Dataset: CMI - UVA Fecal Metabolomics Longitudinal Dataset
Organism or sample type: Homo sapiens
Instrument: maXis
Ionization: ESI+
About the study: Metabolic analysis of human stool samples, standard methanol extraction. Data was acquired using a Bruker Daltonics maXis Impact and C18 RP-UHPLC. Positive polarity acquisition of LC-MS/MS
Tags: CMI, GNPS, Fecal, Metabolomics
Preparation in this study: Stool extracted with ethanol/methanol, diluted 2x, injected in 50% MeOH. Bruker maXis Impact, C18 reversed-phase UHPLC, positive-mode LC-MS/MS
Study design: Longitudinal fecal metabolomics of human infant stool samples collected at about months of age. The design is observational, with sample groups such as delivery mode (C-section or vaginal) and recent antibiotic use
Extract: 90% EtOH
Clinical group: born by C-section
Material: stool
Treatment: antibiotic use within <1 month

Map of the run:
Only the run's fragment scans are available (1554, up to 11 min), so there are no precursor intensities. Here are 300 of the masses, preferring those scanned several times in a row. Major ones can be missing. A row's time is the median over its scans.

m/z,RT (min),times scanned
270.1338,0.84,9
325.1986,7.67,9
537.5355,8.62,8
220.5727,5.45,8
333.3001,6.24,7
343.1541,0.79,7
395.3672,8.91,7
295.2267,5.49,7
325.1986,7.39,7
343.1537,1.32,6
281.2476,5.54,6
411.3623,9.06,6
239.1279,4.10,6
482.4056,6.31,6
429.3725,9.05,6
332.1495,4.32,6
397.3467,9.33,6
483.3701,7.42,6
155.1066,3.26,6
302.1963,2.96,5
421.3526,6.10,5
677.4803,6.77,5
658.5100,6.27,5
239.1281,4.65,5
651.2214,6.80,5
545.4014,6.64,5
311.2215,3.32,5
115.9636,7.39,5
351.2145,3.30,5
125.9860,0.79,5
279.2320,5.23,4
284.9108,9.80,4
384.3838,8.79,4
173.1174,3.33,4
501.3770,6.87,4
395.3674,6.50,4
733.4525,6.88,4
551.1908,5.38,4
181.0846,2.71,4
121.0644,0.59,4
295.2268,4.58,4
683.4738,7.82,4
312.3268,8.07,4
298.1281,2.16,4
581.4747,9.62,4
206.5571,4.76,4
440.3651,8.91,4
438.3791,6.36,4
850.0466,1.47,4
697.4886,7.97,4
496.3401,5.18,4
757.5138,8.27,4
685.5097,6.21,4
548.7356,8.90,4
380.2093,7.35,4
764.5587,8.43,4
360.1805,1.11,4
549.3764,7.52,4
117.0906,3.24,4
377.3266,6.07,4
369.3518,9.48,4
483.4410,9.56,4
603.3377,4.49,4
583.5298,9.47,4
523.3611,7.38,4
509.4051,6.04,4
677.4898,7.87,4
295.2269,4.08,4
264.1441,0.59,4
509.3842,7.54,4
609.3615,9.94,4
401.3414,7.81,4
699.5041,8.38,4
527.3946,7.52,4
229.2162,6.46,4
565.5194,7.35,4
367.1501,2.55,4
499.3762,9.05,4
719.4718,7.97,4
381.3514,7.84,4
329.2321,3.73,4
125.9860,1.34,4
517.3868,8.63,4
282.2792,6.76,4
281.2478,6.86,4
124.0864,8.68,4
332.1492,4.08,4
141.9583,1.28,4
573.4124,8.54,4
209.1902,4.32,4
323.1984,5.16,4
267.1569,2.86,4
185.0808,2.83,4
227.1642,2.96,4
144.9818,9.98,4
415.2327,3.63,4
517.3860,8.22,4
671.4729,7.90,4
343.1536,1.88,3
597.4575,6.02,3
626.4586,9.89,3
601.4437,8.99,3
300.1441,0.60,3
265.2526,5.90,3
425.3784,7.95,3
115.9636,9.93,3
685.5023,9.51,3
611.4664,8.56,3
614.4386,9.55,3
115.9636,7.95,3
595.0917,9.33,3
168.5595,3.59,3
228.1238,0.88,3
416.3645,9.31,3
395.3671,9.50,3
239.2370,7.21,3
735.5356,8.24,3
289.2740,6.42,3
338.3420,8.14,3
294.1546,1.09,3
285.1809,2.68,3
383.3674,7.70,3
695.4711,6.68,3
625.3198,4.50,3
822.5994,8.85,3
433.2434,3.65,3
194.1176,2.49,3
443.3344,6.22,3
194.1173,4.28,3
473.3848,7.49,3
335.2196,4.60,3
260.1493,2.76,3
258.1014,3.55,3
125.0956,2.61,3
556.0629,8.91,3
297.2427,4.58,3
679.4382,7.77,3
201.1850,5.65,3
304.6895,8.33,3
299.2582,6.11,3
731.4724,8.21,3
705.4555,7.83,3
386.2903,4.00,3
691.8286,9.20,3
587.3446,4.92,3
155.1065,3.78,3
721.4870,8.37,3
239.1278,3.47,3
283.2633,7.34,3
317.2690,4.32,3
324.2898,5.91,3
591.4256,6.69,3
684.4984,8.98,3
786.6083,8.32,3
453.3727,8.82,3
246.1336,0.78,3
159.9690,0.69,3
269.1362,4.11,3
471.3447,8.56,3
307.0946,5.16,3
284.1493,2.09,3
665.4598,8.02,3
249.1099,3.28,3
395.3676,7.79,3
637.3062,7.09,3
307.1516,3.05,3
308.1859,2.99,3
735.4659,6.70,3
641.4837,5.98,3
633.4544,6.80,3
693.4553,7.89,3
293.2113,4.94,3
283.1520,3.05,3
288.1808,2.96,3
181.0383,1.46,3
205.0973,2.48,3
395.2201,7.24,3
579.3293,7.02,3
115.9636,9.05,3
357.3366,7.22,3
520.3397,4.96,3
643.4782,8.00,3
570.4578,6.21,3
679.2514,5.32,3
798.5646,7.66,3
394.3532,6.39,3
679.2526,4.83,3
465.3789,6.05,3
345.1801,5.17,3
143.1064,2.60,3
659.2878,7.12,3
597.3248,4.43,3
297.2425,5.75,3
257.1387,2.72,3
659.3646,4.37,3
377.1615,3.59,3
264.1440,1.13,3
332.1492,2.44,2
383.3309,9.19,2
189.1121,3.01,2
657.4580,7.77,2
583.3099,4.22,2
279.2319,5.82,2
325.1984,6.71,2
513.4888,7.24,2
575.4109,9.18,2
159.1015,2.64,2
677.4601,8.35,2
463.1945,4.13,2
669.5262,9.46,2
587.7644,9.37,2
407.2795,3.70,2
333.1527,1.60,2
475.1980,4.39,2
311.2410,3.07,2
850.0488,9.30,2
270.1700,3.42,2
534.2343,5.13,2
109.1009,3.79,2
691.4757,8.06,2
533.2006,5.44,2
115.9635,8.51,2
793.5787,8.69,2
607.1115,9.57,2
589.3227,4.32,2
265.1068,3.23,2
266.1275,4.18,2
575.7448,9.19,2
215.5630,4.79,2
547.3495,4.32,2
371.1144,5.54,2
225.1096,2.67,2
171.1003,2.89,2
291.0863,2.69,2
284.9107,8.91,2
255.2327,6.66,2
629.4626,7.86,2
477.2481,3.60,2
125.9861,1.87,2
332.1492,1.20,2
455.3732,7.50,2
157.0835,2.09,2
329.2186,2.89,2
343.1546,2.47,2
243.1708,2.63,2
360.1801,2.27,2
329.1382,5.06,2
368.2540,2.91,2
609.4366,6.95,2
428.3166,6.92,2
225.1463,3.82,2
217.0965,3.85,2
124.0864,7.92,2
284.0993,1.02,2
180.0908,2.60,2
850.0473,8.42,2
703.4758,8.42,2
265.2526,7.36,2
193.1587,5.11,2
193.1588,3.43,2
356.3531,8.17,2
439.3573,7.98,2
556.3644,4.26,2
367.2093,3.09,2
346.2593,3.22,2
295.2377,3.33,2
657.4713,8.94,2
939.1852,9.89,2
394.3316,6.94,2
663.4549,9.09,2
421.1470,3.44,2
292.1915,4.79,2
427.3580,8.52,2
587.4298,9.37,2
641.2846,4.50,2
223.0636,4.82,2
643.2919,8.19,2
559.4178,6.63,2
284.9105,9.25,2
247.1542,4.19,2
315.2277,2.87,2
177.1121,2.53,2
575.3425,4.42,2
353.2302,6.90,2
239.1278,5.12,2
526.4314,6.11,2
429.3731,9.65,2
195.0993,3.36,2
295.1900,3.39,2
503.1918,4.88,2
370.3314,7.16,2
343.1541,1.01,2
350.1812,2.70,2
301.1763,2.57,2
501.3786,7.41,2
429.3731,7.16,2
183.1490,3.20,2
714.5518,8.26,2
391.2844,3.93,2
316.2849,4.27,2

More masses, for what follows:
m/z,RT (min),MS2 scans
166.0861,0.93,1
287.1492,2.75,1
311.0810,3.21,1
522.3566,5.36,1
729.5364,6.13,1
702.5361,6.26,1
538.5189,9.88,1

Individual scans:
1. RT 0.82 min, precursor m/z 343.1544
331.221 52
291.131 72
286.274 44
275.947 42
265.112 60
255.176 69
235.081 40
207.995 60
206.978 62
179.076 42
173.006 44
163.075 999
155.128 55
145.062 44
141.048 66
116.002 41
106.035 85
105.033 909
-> [M+H]+ of C20H22O5; probably Di(propylene glycol) dibenzoate, CC(COCC(C)OC(=O)c1ccccc1)OC(=O)c1ccccc1 or a near isomer. Estimated probability 0.85. Likely class: Benzene and substituted derivatives.
Chance of each structure for C20H22O5 [M+H]+:
  Di(propylene glycol) dibenzoate, CC(COCC(C)OC(=O)c1ccccc1)OC(=O)c1ccccc1, p=0.28
  2-(2-benzoyloxypropoxy)propyl benzoate, CC(COC(=O)c1ccccc1)OCC(C)OC(=O)c1ccccc1, p=0.15
  3-(3-benzoyloxypropoxy)propyl benzoate, O=C(OCCCOCCCOC(=O)c1ccccc1)c1ccccc1, p=0.11
  2-(1-benzoyloxypropan-2-yloxy)propyl benzoate, CC(COC(=O)c1ccccc1)OC(C)COC(=O)c1ccccc1, p=0.06
  something else, p=0.40
Annotated peaks:
  105.033: C7H5O+
  163.075: C10H11O2+

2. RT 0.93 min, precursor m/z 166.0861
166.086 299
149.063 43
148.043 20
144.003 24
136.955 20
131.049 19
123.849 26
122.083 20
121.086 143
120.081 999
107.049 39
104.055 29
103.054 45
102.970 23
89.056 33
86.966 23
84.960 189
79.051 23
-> [M+H]+ of C9H11NO2, probably Phenylalanine, NC(Cc1ccccc1)C(=O)O. Estimated probability 0.86. Likely class: Carboxylic acids and derivatives. A better scan would help confirm this.
Chance of each structure for C9H11NO2 [M+H]+:
  Phenylalanine, NC(Cc1ccccc1)C(=O)O, p=0.86
  something else, p=0.14
Annotated peaks:
  103.054: C8H7+
  120.081: C8H10N+ phenylalanine immonium
  166.086: precursor

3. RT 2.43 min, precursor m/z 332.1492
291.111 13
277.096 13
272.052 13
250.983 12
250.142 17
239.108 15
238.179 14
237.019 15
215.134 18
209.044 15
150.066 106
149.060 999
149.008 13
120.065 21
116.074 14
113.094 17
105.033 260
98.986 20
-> [M+NH4]+ of C18H18O5: Diethylene glycol dibenzoate, O=C(OCCOCCOC(=O)c1ccccc1)c1ccccc1. Estimated probability 0.96. Likely class: Benzene and substituted derivatives.
Chance of each structure for C18H18O5 [M+NH4]+:
  Diethylene glycol dibenzoate, O=C(OCCOCCOC(=O)c1ccccc1)c1ccccc1, p=0.96
  something else, p=0.04
Annotated peaks:
  105.033: C7H5O+ benzoyl
  149.060: C9H9O2+

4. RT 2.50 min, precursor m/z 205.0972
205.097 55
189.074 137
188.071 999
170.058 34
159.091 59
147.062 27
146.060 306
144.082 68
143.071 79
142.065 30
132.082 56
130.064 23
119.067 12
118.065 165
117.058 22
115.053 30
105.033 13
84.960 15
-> Level 2: Tryptophan | C11H12N2O2 | [M+H]+ | NC(Cc1c[nH]c2ccccc12)C(=O)O Ambiguous: O=C(O)CNCc1c[nH]c2ccccc12 fits too. Class: Organoheterocyclic compounds / Indoles and derivatives.
Annotated peaks:
  118.065: C8H8N+
  130.064: C9H8N+
  142.065: C10H8N+
  146.060: C9H8NO+
  159.091: C10H11N2+
  205.097: precursor

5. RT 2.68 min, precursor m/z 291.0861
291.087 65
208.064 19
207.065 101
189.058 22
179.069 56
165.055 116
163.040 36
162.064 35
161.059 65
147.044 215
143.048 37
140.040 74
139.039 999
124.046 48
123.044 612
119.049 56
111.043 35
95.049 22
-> C15H14O6, seen as [M+H]+. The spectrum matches epicatechin, Oc1cc(O)c2c(c1)OC(c1ccc(O)c(O)c1)C(O)C2 (MSI level 2). Alternative with the same formula: 3`,4,4`,5,7-Pentahydroxyflavan (Oc1cc(O)c2c(c1)OC(c1ccc(O)c(O)c1)CC2O). Compound class: Phenylpropanoids and polyketides > Flavonoids.
Annotated peaks:
  95.049: C6H7O+
  119.049: C8H7O+
  123.044: C7H7O2+
  139.039: C7H7O3+
  147.044: C9H7O2+
  161.059: C10H9O2+
  163.040: C9H7O3+
  165.055: C9H9O3+
  179.069: C10H11O3+
  207.065: C11H11O4+
  291.087: precursor

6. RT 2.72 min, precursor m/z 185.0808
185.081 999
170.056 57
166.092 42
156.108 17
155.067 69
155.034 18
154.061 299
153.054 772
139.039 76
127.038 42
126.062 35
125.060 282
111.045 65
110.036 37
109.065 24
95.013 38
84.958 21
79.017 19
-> [M+H]+ of 3,4,5-Trimethoxyphenol (C9H12O4); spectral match. COc1cc(O)cc(OC)c1OC. Class: Phenols.
Annotated peaks:
  125.060: C7H9O2+
  127.038: C6H7O3+
  139.039: C7H7O3+
  153.054: C8H9O3+
  155.034: C7H7O4+
  185.081: precursor

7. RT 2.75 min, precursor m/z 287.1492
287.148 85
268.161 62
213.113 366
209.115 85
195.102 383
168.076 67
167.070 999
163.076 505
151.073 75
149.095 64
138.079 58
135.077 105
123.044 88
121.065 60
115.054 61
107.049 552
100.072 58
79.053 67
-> [M+H]+ of C14H22O6; best candidate, uncertain: COc1cc(CCCO)cc(OC)c1OC(CO)CO. Estimated probability 0.62.
Chance of each structure for C14H22O6 [M+H]+:
  COc1cc(CCCO)cc(OC)c1OC(CO)CO, p=0.62
  something else, p=0.38
Annotated peaks:
  79.053: C6H7+
  107.049: C7H7O+
  115.054: C9H7+
  121.065: C8H9O+
  123.044: C7H7O2+
  149.095: C10H13O+
  167.070: C9H11O3+
  195.102: C11H15O3+
  213.113: C11H17O4+
  287.148: precursor

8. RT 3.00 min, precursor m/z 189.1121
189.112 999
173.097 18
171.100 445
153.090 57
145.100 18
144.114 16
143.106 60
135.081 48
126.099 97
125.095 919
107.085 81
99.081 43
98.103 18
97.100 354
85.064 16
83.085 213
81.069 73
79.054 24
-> Neutral formula C9H16O4 ([M+H]+); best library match Azelaic acid, SMILES O=C(O)CCCCCCCC(=O)O. Lipid shorthand: FA 9:1;O2. Class: Lipids and lipid-like molecules > Fatty Acyls.
Annotated peaks:
  83.085: C6H11+
  97.100: C7H13+
  107.085: C8H11+
  125.095: C8H13O+
  135.081: C9H11O+
  143.106: C8H15O2+
  153.090: C9H13O2+
  171.100: C9H15O3+
  189.112: precursor

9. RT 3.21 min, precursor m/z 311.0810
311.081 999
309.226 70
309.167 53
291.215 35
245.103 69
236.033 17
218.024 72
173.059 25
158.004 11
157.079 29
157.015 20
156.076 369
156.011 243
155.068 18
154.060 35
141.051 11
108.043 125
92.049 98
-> Tentative: Sulfadimethoxine (C12H14N4O4S, [M+H]+), COc1cc(NS(=O)(=O)c2ccc(N)cc2)nc(OC)n1, or a close isomer. Alternative with the same formula: Sulfadoxine (COc1ncnc(NS(=O)(=O)c2ccc(N)cc2)c1OC). (Benzenoids > Benzene and substituted derivatives).
Annotated peaks:
  92.049: C6H6N+
  108.043: C6H6NO+
  154.060: C6H8N3O2+
  156.011: C6H6NO2S+
  156.076: C6H10N3O2+
  245.103: C12H13N4O2+
  311.081: precursor

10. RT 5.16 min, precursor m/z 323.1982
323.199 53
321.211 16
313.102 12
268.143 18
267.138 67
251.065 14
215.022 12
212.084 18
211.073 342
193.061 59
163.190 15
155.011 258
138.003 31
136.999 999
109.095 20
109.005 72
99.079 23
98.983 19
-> [M+H]+ of C15H31O5P, probably butyl 3-dibutoxyphosphorylpropanoate, CCCCOC(=O)CCP(=O)(OCCCC)OCCCC. Estimated probability 0.72. Likely class: Organic phosphonic acids and derivatives.
Chance of each structure for C15H31O5P [M+H]+:
  butyl 3-dibutoxyphosphorylpropanoate, CCCCOC(=O)CCP(=O)(OCCCC)OCCCC, p=0.72
  something else, p=0.28
Annotated peaks:
  109.005: C2H6O3P+
  136.999: C3H6O4P+
  193.061: C7H14O4P+
  211.073: C7H16O5P+
  323.199: precursor

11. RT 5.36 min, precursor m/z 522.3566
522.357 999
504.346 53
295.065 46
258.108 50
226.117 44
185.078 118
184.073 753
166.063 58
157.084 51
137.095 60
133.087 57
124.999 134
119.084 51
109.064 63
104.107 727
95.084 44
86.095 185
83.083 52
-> Fragments are those of a lysophosphatidylcholine. Mass fits LPC 18:1, C26H52NO7P, as [M+H]+.
Annotated peaks:
  86.095: C5H12N+
  95.084: C7H11+
  104.107: C5H14NO+
  109.064: C7H9O+
  124.999: C2H6O4P+
  137.095: C9H13O+
  166.063: C5H13NO3P+
  184.073: C5H15NO4P+
  522.357: precursor

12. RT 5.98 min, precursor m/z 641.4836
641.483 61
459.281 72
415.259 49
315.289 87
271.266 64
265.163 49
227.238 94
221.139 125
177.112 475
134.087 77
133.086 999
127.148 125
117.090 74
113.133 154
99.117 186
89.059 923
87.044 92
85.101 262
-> Tentatively C13-Alcohol-10-ethoxylate, CCCCCCCCCCCCCOCCOCCOCCOCCOCCOCCOCCOCCOCCOCCO or a related isomer (C33H68O11, [M+H]+). Estimated probability 0.51. Likely class: Organooxygen compounds.
Chance of each structure for C33H68O11 [M+H]+:
  C13-Alcohol-10-ethoxylate, CCCCCCCCCCCCCOCCOCCOCCOCCOCCOCCOCCOCCOCCOCCO, p=0.34
  CC(C)CCCCCCCCCCOCCOCCOCCOCCOCCOCCOCCOCCOCCOCCO, p=0.03
  something else, p=0.63
Annotated peaks:
  85.101: C6H13+
  87.044: C4H7O2+
  89.059: C4H9O2+
  99.117: C7H15+
  113.133: C8H17+
  117.090: C6H13O2+
  127.148: C9H19+
  133.086: C6H13O3+
  177.112: C8H17O4+
  221.139: C10H21O5+
  315.289: C19H39O3+
  641.483: precursor

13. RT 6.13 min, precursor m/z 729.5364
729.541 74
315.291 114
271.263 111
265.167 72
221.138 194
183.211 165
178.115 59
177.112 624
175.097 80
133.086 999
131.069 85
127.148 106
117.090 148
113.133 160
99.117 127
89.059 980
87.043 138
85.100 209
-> Tentatively CCCCCCCCCCCCCOCCOCCOCCOCCOCCOCCOCCOCCOCCOCCOCCOCCO or a related isomer (C37H76O13, [M+H]+). Estimated probability 0.51. Likely class: Organooxygen compounds.
Chance of each structure for C37H76O13 [M+H]+:
  CCCCCCCCCCCCCOCCOCCOCCOCCOCCOCCOCCOCCOCCOCCOCCOCCO, p=0.36
  CC(C)CCCCCCCCCCOCCOCCOCCOCCOCCOCCOCCOCCOCCOCCOCCOCCO, p=0.06
  CCCCCCC(CCCCC)COCCOCCOCCOCCOCCOCCOCCOCCOCCOCCOCCOCCO, p=0.05
  CCCCCCCC(CCCCC)OCCOCCOCCOCCOCCOCCOCCOCCOCCOCCOCCOCCO, p=0.04
  something else, p=0.49
Annotated peaks:
  85.100: C6H13+
  87.043: C4H7O2+
  89.059: C4H9O2+
  99.117: C7H15+
  113.133: C8H17+
  117.090: C6H13O2+
  127.148: C9H19+
  131.069: C6H11O3+
  133.086: C6H13O3+
  175.097: C8H15O4+
  177.112: C8H17O4+
  183.211: C13H27+
  221.138: C10H21O5+
  271.263: C17H35O2+
  729.541: precursor

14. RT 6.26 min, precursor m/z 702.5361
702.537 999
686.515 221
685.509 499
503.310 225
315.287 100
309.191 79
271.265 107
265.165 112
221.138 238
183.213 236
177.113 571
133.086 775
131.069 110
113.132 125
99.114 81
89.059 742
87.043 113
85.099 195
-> Tentatively CCCCCCCCCCCCCOCCOCCOCCOCCOCCOCCOCCOCCOCCOCCOCCO or a related isomer (C35H72O12, [M+NH4]+). Estimated probability 0.51. Likely class: Organooxygen compounds.
Chance of each structure for C35H72O12 [M+NH4]+:
  CCCCCCCCCCCCCOCCOCCOCCOCCOCCOCCOCCOCCOCCOCCOCCO, p=0.41
  CC(C)CCCCCCCCCCOCCOCCOCCOCCOCCOCCOCCOCCOCCOCCOCCO, p=0.07
  something else, p=0.52
Annotated peaks:
  87.043: C4H7O2+
  89.059: C4H9O2+
  113.132: C8H17+
  131.069: C6H11O3+
  133.086: C6H13O3+
  221.138: C10H21O5+
  685.509: C35H73O12+
  702.537: precursor

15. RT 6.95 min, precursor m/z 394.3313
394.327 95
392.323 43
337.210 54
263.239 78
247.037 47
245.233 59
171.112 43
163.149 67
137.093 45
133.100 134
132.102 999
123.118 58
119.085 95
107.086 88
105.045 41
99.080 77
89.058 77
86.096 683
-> Probably FA 18:2 amide of leucine, C24H43NO3, as [M+H]+. Estimated probability 0.75.
Annotated peaks:
  86.096: C5H12N+
  99.080: C6H11O+
  107.086: C8H11+
  119.085: C9H11+
  132.102: C6H14NO2+
  133.100: C10H13+

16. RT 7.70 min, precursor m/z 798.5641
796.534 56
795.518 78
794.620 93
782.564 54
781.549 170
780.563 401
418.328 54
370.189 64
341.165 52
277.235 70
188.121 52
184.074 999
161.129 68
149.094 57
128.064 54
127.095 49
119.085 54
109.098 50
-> Probably PC 36:4;O, C44H80NO9P, as [M+H]+. Estimated probability 0.75.
Annotated peaks:
  119.085: C9H11+

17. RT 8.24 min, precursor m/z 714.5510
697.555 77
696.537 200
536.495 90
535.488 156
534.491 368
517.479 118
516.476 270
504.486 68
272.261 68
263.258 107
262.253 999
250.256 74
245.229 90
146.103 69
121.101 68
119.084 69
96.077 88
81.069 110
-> A weak lead: HexCer 34:2;O3, C40H75NO9, [M+H]+. A better scan would help confirm this. Estimated probability 0.69.
Annotated peaks:
  81.069: C6H9+
  121.101: C9H13+
  262.253: C18H32N+
  516.476: C34H62NO2+
  535.488: C38H63O+
  696.537: C40H74NO8+

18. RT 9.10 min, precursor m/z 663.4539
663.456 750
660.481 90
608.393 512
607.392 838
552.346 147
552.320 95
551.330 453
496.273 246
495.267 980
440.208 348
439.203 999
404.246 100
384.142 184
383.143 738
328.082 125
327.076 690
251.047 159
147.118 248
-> [M+H]+ of C42H63O4P, probably Tris(2,4-di-tert-butylphenyl)phosphate, CC(C)(C)c1ccc(OP(=O)(Oc2ccc(C(C)(C)C)cc2C(C)(C)C)Oc2ccc(C(C)(C)C)cc2C(C)(C)C)c(C(C)(C)C)c1.

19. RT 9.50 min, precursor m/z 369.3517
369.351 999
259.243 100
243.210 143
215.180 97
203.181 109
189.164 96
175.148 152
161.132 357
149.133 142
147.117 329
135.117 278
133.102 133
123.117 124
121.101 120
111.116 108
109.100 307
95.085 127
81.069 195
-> [M+H-H2O]+ of C27H46O; best candidate, uncertain: Cholesterol, CC(C)CCCC(C)C1CCC2C3CC=C4CC(O)CCC4(C)C3CCC12C. Estimated probability 0.60. Likely class: Steroids and steroid derivatives.
Chance of each structure for C27H46O [M+H-H2O]+:
  Cholesterol, CC(C)CCCC(C)C1CCC2C3CC=C4CC(O)CCC4(C)C3CCC12C, p=0.60
  something else, p=0.40
Annotated peaks:
  81.069: C6H9+
  95.085: C7H11+
  109.100: C8H13+
  111.116: C8H15+
  121.101: C9H13+
  123.117: C9H15+
  135.117: C10H15+
  147.117: C11H15+
  161.132: C12H17+
  175.148: C13H19+
  215.180: C16H23+
  243.210: C18H27+
  369.351: precursor

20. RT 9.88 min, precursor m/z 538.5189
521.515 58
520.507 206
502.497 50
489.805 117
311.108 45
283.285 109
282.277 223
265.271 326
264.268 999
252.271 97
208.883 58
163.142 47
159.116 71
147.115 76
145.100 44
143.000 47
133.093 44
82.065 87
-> Level 3: Cer 18:1;O2/16:0 | C34H67NO3 | [M+H]+.
Annotated peaks:
  82.065: C5H8N+
  159.116: C12H15+
  264.268: C18H34N+
  502.497: C34H64NO+
  520.507: C34H66NO2+

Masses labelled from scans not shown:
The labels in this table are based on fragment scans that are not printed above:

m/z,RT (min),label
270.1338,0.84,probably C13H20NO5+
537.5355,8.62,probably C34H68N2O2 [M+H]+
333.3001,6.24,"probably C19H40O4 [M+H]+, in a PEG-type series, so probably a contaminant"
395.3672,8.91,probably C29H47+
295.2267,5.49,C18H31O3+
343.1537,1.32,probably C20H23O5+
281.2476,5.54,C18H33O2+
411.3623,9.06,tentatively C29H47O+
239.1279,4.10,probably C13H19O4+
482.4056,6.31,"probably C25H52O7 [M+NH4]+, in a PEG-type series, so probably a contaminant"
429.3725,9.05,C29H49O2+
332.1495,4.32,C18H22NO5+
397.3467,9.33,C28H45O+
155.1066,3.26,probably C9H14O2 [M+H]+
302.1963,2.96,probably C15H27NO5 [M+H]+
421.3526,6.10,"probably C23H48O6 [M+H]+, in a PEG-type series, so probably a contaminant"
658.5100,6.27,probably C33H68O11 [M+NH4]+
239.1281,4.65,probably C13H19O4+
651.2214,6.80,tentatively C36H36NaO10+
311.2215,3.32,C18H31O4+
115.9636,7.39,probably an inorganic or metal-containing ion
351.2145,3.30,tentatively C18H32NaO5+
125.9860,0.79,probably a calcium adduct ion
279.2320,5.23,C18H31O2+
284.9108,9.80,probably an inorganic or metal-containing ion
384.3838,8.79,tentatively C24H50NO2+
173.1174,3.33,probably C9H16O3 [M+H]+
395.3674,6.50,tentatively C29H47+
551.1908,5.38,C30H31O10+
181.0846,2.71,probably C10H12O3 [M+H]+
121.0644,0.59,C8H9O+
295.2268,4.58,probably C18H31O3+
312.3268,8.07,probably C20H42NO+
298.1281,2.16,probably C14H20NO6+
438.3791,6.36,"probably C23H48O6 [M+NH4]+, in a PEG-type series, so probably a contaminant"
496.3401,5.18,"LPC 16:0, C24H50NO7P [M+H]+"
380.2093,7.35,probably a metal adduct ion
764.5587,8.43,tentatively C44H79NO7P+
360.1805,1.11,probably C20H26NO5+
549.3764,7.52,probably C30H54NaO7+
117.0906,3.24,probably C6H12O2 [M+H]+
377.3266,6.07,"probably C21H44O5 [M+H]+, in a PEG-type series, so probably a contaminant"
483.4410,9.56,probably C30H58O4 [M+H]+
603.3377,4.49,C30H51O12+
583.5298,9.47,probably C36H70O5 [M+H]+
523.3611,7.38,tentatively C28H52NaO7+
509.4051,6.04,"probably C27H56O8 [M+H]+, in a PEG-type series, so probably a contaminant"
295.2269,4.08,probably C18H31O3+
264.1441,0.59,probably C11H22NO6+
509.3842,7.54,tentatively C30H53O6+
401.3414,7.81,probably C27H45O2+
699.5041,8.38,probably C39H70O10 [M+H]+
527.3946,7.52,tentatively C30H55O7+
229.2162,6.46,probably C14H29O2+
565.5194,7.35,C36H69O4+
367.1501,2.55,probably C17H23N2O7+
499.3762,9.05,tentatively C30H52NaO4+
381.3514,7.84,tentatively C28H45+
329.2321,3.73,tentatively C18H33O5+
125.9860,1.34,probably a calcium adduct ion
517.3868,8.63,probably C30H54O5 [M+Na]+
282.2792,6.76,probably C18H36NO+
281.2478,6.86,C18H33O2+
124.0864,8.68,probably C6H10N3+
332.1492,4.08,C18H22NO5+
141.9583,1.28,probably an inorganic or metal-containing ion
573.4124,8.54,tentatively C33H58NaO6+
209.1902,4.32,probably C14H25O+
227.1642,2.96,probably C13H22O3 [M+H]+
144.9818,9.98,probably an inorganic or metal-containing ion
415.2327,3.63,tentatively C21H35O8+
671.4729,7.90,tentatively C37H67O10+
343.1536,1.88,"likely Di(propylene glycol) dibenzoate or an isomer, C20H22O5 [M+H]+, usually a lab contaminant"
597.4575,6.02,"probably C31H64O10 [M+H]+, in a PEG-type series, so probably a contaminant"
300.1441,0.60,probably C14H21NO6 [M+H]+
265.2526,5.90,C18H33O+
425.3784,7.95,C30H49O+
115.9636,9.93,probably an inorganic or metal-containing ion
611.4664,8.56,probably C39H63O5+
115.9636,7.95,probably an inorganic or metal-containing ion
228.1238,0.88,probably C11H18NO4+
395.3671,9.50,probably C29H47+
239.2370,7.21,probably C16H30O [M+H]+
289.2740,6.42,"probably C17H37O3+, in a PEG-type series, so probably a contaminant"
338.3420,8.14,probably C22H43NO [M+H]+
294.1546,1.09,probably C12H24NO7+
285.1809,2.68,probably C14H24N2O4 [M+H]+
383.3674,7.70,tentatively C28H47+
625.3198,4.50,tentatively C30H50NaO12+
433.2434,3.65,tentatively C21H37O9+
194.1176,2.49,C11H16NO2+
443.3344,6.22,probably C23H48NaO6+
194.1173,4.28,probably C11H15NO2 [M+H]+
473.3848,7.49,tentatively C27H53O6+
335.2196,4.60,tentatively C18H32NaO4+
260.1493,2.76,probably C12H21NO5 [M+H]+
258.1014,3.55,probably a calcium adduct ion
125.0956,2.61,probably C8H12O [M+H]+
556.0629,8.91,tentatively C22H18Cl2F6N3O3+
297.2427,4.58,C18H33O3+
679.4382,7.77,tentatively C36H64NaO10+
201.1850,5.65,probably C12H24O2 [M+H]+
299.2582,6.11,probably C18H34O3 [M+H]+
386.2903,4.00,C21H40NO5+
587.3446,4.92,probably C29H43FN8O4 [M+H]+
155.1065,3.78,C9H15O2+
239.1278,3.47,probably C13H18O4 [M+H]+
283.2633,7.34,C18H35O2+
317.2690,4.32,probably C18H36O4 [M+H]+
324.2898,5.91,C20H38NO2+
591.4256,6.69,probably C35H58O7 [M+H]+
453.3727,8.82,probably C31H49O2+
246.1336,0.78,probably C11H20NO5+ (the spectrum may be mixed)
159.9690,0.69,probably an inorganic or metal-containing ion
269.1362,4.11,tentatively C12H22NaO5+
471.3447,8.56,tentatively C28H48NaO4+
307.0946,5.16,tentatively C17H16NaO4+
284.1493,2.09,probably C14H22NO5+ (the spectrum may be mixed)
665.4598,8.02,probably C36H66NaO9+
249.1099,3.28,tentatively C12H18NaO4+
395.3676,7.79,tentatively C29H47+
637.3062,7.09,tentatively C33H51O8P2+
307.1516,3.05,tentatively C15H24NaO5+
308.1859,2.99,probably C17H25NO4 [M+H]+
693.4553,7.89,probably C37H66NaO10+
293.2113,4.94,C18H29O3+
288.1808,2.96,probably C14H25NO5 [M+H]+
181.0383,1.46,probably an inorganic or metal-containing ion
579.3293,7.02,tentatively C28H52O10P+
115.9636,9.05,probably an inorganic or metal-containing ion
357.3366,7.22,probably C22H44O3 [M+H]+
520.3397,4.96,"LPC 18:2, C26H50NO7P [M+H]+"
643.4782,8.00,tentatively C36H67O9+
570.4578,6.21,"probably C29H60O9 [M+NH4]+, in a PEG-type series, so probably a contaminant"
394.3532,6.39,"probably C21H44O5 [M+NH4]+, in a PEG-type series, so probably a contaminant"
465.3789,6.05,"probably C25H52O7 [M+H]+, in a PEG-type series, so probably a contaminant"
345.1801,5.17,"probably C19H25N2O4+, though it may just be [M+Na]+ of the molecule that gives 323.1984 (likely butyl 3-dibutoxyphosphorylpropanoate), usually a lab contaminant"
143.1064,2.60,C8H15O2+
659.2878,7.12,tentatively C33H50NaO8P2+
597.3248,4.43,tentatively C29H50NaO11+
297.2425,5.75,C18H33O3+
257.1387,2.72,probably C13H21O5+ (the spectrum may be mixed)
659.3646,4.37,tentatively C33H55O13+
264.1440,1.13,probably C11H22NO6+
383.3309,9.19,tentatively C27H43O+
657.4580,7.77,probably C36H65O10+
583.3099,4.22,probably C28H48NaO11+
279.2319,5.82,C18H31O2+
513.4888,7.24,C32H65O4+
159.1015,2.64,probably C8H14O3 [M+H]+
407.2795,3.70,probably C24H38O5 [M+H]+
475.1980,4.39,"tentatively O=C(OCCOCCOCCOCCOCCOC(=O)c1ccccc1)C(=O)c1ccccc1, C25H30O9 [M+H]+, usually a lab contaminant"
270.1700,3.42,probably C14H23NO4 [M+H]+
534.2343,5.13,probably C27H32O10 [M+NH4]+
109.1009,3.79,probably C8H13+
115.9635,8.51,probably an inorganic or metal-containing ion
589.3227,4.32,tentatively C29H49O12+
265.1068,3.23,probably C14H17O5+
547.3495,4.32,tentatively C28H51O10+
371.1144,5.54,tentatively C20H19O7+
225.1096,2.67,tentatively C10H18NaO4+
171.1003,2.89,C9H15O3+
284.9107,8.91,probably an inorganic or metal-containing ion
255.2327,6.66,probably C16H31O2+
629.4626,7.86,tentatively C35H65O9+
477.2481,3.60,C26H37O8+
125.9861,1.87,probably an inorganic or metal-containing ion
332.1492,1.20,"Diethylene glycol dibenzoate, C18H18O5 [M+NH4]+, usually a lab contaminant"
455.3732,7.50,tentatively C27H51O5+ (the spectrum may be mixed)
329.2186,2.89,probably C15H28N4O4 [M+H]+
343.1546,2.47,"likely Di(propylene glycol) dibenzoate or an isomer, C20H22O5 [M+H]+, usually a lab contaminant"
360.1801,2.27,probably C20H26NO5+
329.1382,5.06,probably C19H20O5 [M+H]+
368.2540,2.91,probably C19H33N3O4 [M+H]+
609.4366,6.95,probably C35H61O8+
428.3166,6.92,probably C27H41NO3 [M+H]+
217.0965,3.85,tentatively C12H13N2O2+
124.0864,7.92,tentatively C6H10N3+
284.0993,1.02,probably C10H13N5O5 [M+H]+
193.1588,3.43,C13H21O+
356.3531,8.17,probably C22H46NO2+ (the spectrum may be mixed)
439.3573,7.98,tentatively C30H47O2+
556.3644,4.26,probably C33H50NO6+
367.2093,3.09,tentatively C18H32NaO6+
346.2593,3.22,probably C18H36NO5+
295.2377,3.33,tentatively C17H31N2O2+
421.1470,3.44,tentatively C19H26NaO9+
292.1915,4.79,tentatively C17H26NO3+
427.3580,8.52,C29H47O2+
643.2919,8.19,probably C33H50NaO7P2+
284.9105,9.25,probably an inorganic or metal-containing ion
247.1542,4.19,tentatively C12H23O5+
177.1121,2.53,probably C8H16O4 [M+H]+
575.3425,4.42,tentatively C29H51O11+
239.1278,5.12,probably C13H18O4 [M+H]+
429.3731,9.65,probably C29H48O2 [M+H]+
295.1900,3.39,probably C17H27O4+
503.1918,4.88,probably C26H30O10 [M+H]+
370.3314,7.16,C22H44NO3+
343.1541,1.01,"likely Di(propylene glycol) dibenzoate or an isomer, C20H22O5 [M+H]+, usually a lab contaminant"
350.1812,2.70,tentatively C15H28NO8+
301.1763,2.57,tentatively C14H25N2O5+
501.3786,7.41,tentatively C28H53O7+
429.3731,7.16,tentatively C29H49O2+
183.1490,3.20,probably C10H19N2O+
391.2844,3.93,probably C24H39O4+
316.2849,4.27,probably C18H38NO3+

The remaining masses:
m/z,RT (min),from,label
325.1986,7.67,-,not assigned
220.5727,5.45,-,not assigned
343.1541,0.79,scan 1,"likely Di(propylene glycol) dibenzoate or an isomer, C20H22O5 [M+H]+, usually a lab contaminant"
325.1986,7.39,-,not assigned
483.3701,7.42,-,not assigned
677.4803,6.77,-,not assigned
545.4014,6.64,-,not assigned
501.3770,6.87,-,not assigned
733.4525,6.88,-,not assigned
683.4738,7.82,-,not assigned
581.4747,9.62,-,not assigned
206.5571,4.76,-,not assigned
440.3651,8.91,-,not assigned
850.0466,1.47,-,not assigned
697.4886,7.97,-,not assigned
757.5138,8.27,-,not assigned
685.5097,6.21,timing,"probably [M+H]+ of the molecule that gives 702.5361 (C35H72O12), usually a lab contaminant"
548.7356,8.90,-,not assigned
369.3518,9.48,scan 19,"tentatively Cholesterol, C27H46O [M+H-H2O]+"
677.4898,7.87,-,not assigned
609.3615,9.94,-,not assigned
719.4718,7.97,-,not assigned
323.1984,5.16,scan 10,"likely butyl 3-dibutoxyphosphorylpropanoate, C15H31O5P [M+H]+, usually a lab contaminant"
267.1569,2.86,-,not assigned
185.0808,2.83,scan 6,"putatively 3,4,5-Trimethoxyphenol, C9H12O4 [M+H]+"
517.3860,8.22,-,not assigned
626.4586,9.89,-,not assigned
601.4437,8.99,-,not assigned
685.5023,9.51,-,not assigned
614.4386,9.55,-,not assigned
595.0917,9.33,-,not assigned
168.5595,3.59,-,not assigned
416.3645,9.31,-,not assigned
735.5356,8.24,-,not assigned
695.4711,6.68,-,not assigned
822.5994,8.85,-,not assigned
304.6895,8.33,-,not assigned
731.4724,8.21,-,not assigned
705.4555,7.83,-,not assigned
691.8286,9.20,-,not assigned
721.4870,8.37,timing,probably [M+Na]+ of the molecule that gives 699.5041 (C39H70O10)
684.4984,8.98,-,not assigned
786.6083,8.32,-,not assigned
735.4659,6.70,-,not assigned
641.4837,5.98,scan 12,"tentatively C13-Alcohol-10-ethoxylate or an isomer, C33H68O11 [M+H]+, usually a lab contaminant"
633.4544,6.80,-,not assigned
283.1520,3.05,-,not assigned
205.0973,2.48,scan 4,"putatively Tryptophan or an isomer, C11H12N2O2 [M+H]+"
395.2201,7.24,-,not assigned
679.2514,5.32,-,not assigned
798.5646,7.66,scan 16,"likely PC 36:4;O, C44H80NO9P [M+H]+"
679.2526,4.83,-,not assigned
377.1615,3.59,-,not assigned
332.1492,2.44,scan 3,"Diethylene glycol dibenzoate, C18H18O5 [M+NH4]+, usually a lab contaminant"
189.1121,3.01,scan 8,"putatively Azelaic acid, C9H16O4 [M+H]+"
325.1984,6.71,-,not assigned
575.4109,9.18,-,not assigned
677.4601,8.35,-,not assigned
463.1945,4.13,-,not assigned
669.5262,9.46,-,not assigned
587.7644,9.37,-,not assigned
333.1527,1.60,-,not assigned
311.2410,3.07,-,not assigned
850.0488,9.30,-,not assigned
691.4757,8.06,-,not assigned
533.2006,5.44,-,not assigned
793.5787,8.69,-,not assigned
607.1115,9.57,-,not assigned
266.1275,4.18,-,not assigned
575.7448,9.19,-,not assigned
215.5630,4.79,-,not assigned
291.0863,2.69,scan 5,"putatively epicatechin or an isomer, C15H14O6 [M+H]+"
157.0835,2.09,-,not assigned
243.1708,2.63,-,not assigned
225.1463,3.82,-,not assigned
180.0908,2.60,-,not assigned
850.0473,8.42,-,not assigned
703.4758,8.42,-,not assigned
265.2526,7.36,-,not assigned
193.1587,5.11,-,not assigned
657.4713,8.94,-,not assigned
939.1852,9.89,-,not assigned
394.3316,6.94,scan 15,"likely FA 18:2 amide of leucine, C24H43NO3 [M+H]+"
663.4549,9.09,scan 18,"likely Tris(2,4-di-tert-butylphenyl)phosphate, C42H63O4P [M+H]+, usually a lab contaminant"
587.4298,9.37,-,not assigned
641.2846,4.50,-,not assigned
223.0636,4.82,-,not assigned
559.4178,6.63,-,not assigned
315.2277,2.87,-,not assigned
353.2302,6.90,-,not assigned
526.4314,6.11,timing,"probably [M+NH4]+ of the molecule that gives 509.4051 (C27H56O8), in a PEG-type series, so probably a contaminant"
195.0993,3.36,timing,probably [M+Na]+ of the molecule that gives 173.1174 (C9H16O3)
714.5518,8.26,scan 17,"tentatively HexCer 34:2;O3, C40H75NO9 [M+H]+"
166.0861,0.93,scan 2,"likely Phenylalanine, C9H11NO2 [M+H]+"
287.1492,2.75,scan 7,"tentatively COc1cc(CCCO)cc(OC)c1OC(CO)CO, C14H22O6 [M+H]+"
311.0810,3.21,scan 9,"tentatively Sulfadimethoxine or an isomer, C12H14N4O4S [M+H]+, often an added standard"
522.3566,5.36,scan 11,"LPC 18:1, C26H52NO7P [M+H]+"
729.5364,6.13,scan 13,"tentatively CCCCCCCCCCCCCOCCOCCOCCOCCOCCOCCOCCOCCOCCOCCOCCOCCO or an isomer, C37H76O13 [M+H]+, usually a lab contaminant"
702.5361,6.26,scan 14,"tentatively CCCCCCCCCCCCCOCCOCCOCCOCCOCCOCCOCCOCCOCCOCCOCCO or an isomer, C35H72O12 [M+NH4]+, usually a lab contaminant"
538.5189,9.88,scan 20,"Cer 18:1;O2/16:0, C34H67NO3 [M+H]+"

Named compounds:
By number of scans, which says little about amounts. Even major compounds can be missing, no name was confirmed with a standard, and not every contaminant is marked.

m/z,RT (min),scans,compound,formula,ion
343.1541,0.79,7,"likely Di(propylene glycol) dibenzoate or an isomer, usually a lab contaminant",C20H22O5,[M+H]+
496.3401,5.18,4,LPC 16:0,C24H50NO7P,[M+H]+
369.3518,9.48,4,tentatively Cholesterol,C27H46O,[M+H-H2O]+
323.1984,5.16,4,"likely butyl 3-dibutoxyphosphorylpropanoate, usually a lab contaminant",C15H31O5P,[M+H]+
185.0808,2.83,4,"putatively 3,4,5-Trimethoxyphenol",C9H12O4,[M+H]+
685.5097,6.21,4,"tentatively CCCCCCCCCCCCCOCCOCCOCCOCCOCCOCCOCCOCCOCCOCCOCCO or an isomer, usually a lab contaminant",C35H72O12,probably [M+H]+
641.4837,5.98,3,"tentatively C13-Alcohol-10-ethoxylate or an isomer, usually a lab contaminant",C33H68O11,[M+H]+
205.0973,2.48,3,putatively Tryptophan or an isomer,C11H12N2O2,[M+H]+
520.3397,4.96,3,LPC 18:2,C26H50NO7P,[M+H]+
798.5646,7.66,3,likely PC 36:4;O,C44H80NO9P,[M+H]+
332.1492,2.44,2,"Diethylene glycol dibenzoate, usually a lab contaminant",C18H18O5,[M+NH4]+
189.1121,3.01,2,putatively Azelaic acid,C9H16O4,[M+H]+
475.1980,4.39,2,"tentatively O=C(OCCOCCOCCOCCOCCOC(=O)c1ccccc1)C(=O)c1ccccc1, usually a lab contaminant",C25H30O9,[M+H]+
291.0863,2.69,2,putatively epicatechin or an isomer,C15H14O6,[M+H]+
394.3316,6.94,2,likely FA 18:2 amide of leucine,C24H43NO3,[M+H]+
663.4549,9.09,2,"likely Tris(2,4-di-tert-butylphenyl)phosphate, usually a lab contaminant",C42H63O4P,[M+H]+
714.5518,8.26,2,tentatively HexCer 34:2;O3,C40H75NO9,[M+H]+
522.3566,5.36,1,LPC 18:1,C26H52NO7P,[M+H]+
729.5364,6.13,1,"tentatively CCCCCCCCCCCCCOCCOCCOCCOCCOCCOCCOCCOCCOCCOCCOCCOCCO or an isomer, usually a lab contaminant",C37H76O13,[M+H]+
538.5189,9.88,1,Cer 18:1;O2/16:0,C34H67NO3,[M+H]+
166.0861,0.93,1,likely Phenylalanine,C9H11NO2,[M+H]+
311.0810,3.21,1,"tentatively Sulfadimethoxine or an isomer, often an added standard",C12H14N4O4S,[M+H]+
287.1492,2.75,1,tentatively COc1cc(CCCO)cc(OC)c1OC(CO)CO,C14H22O6,[M+H]+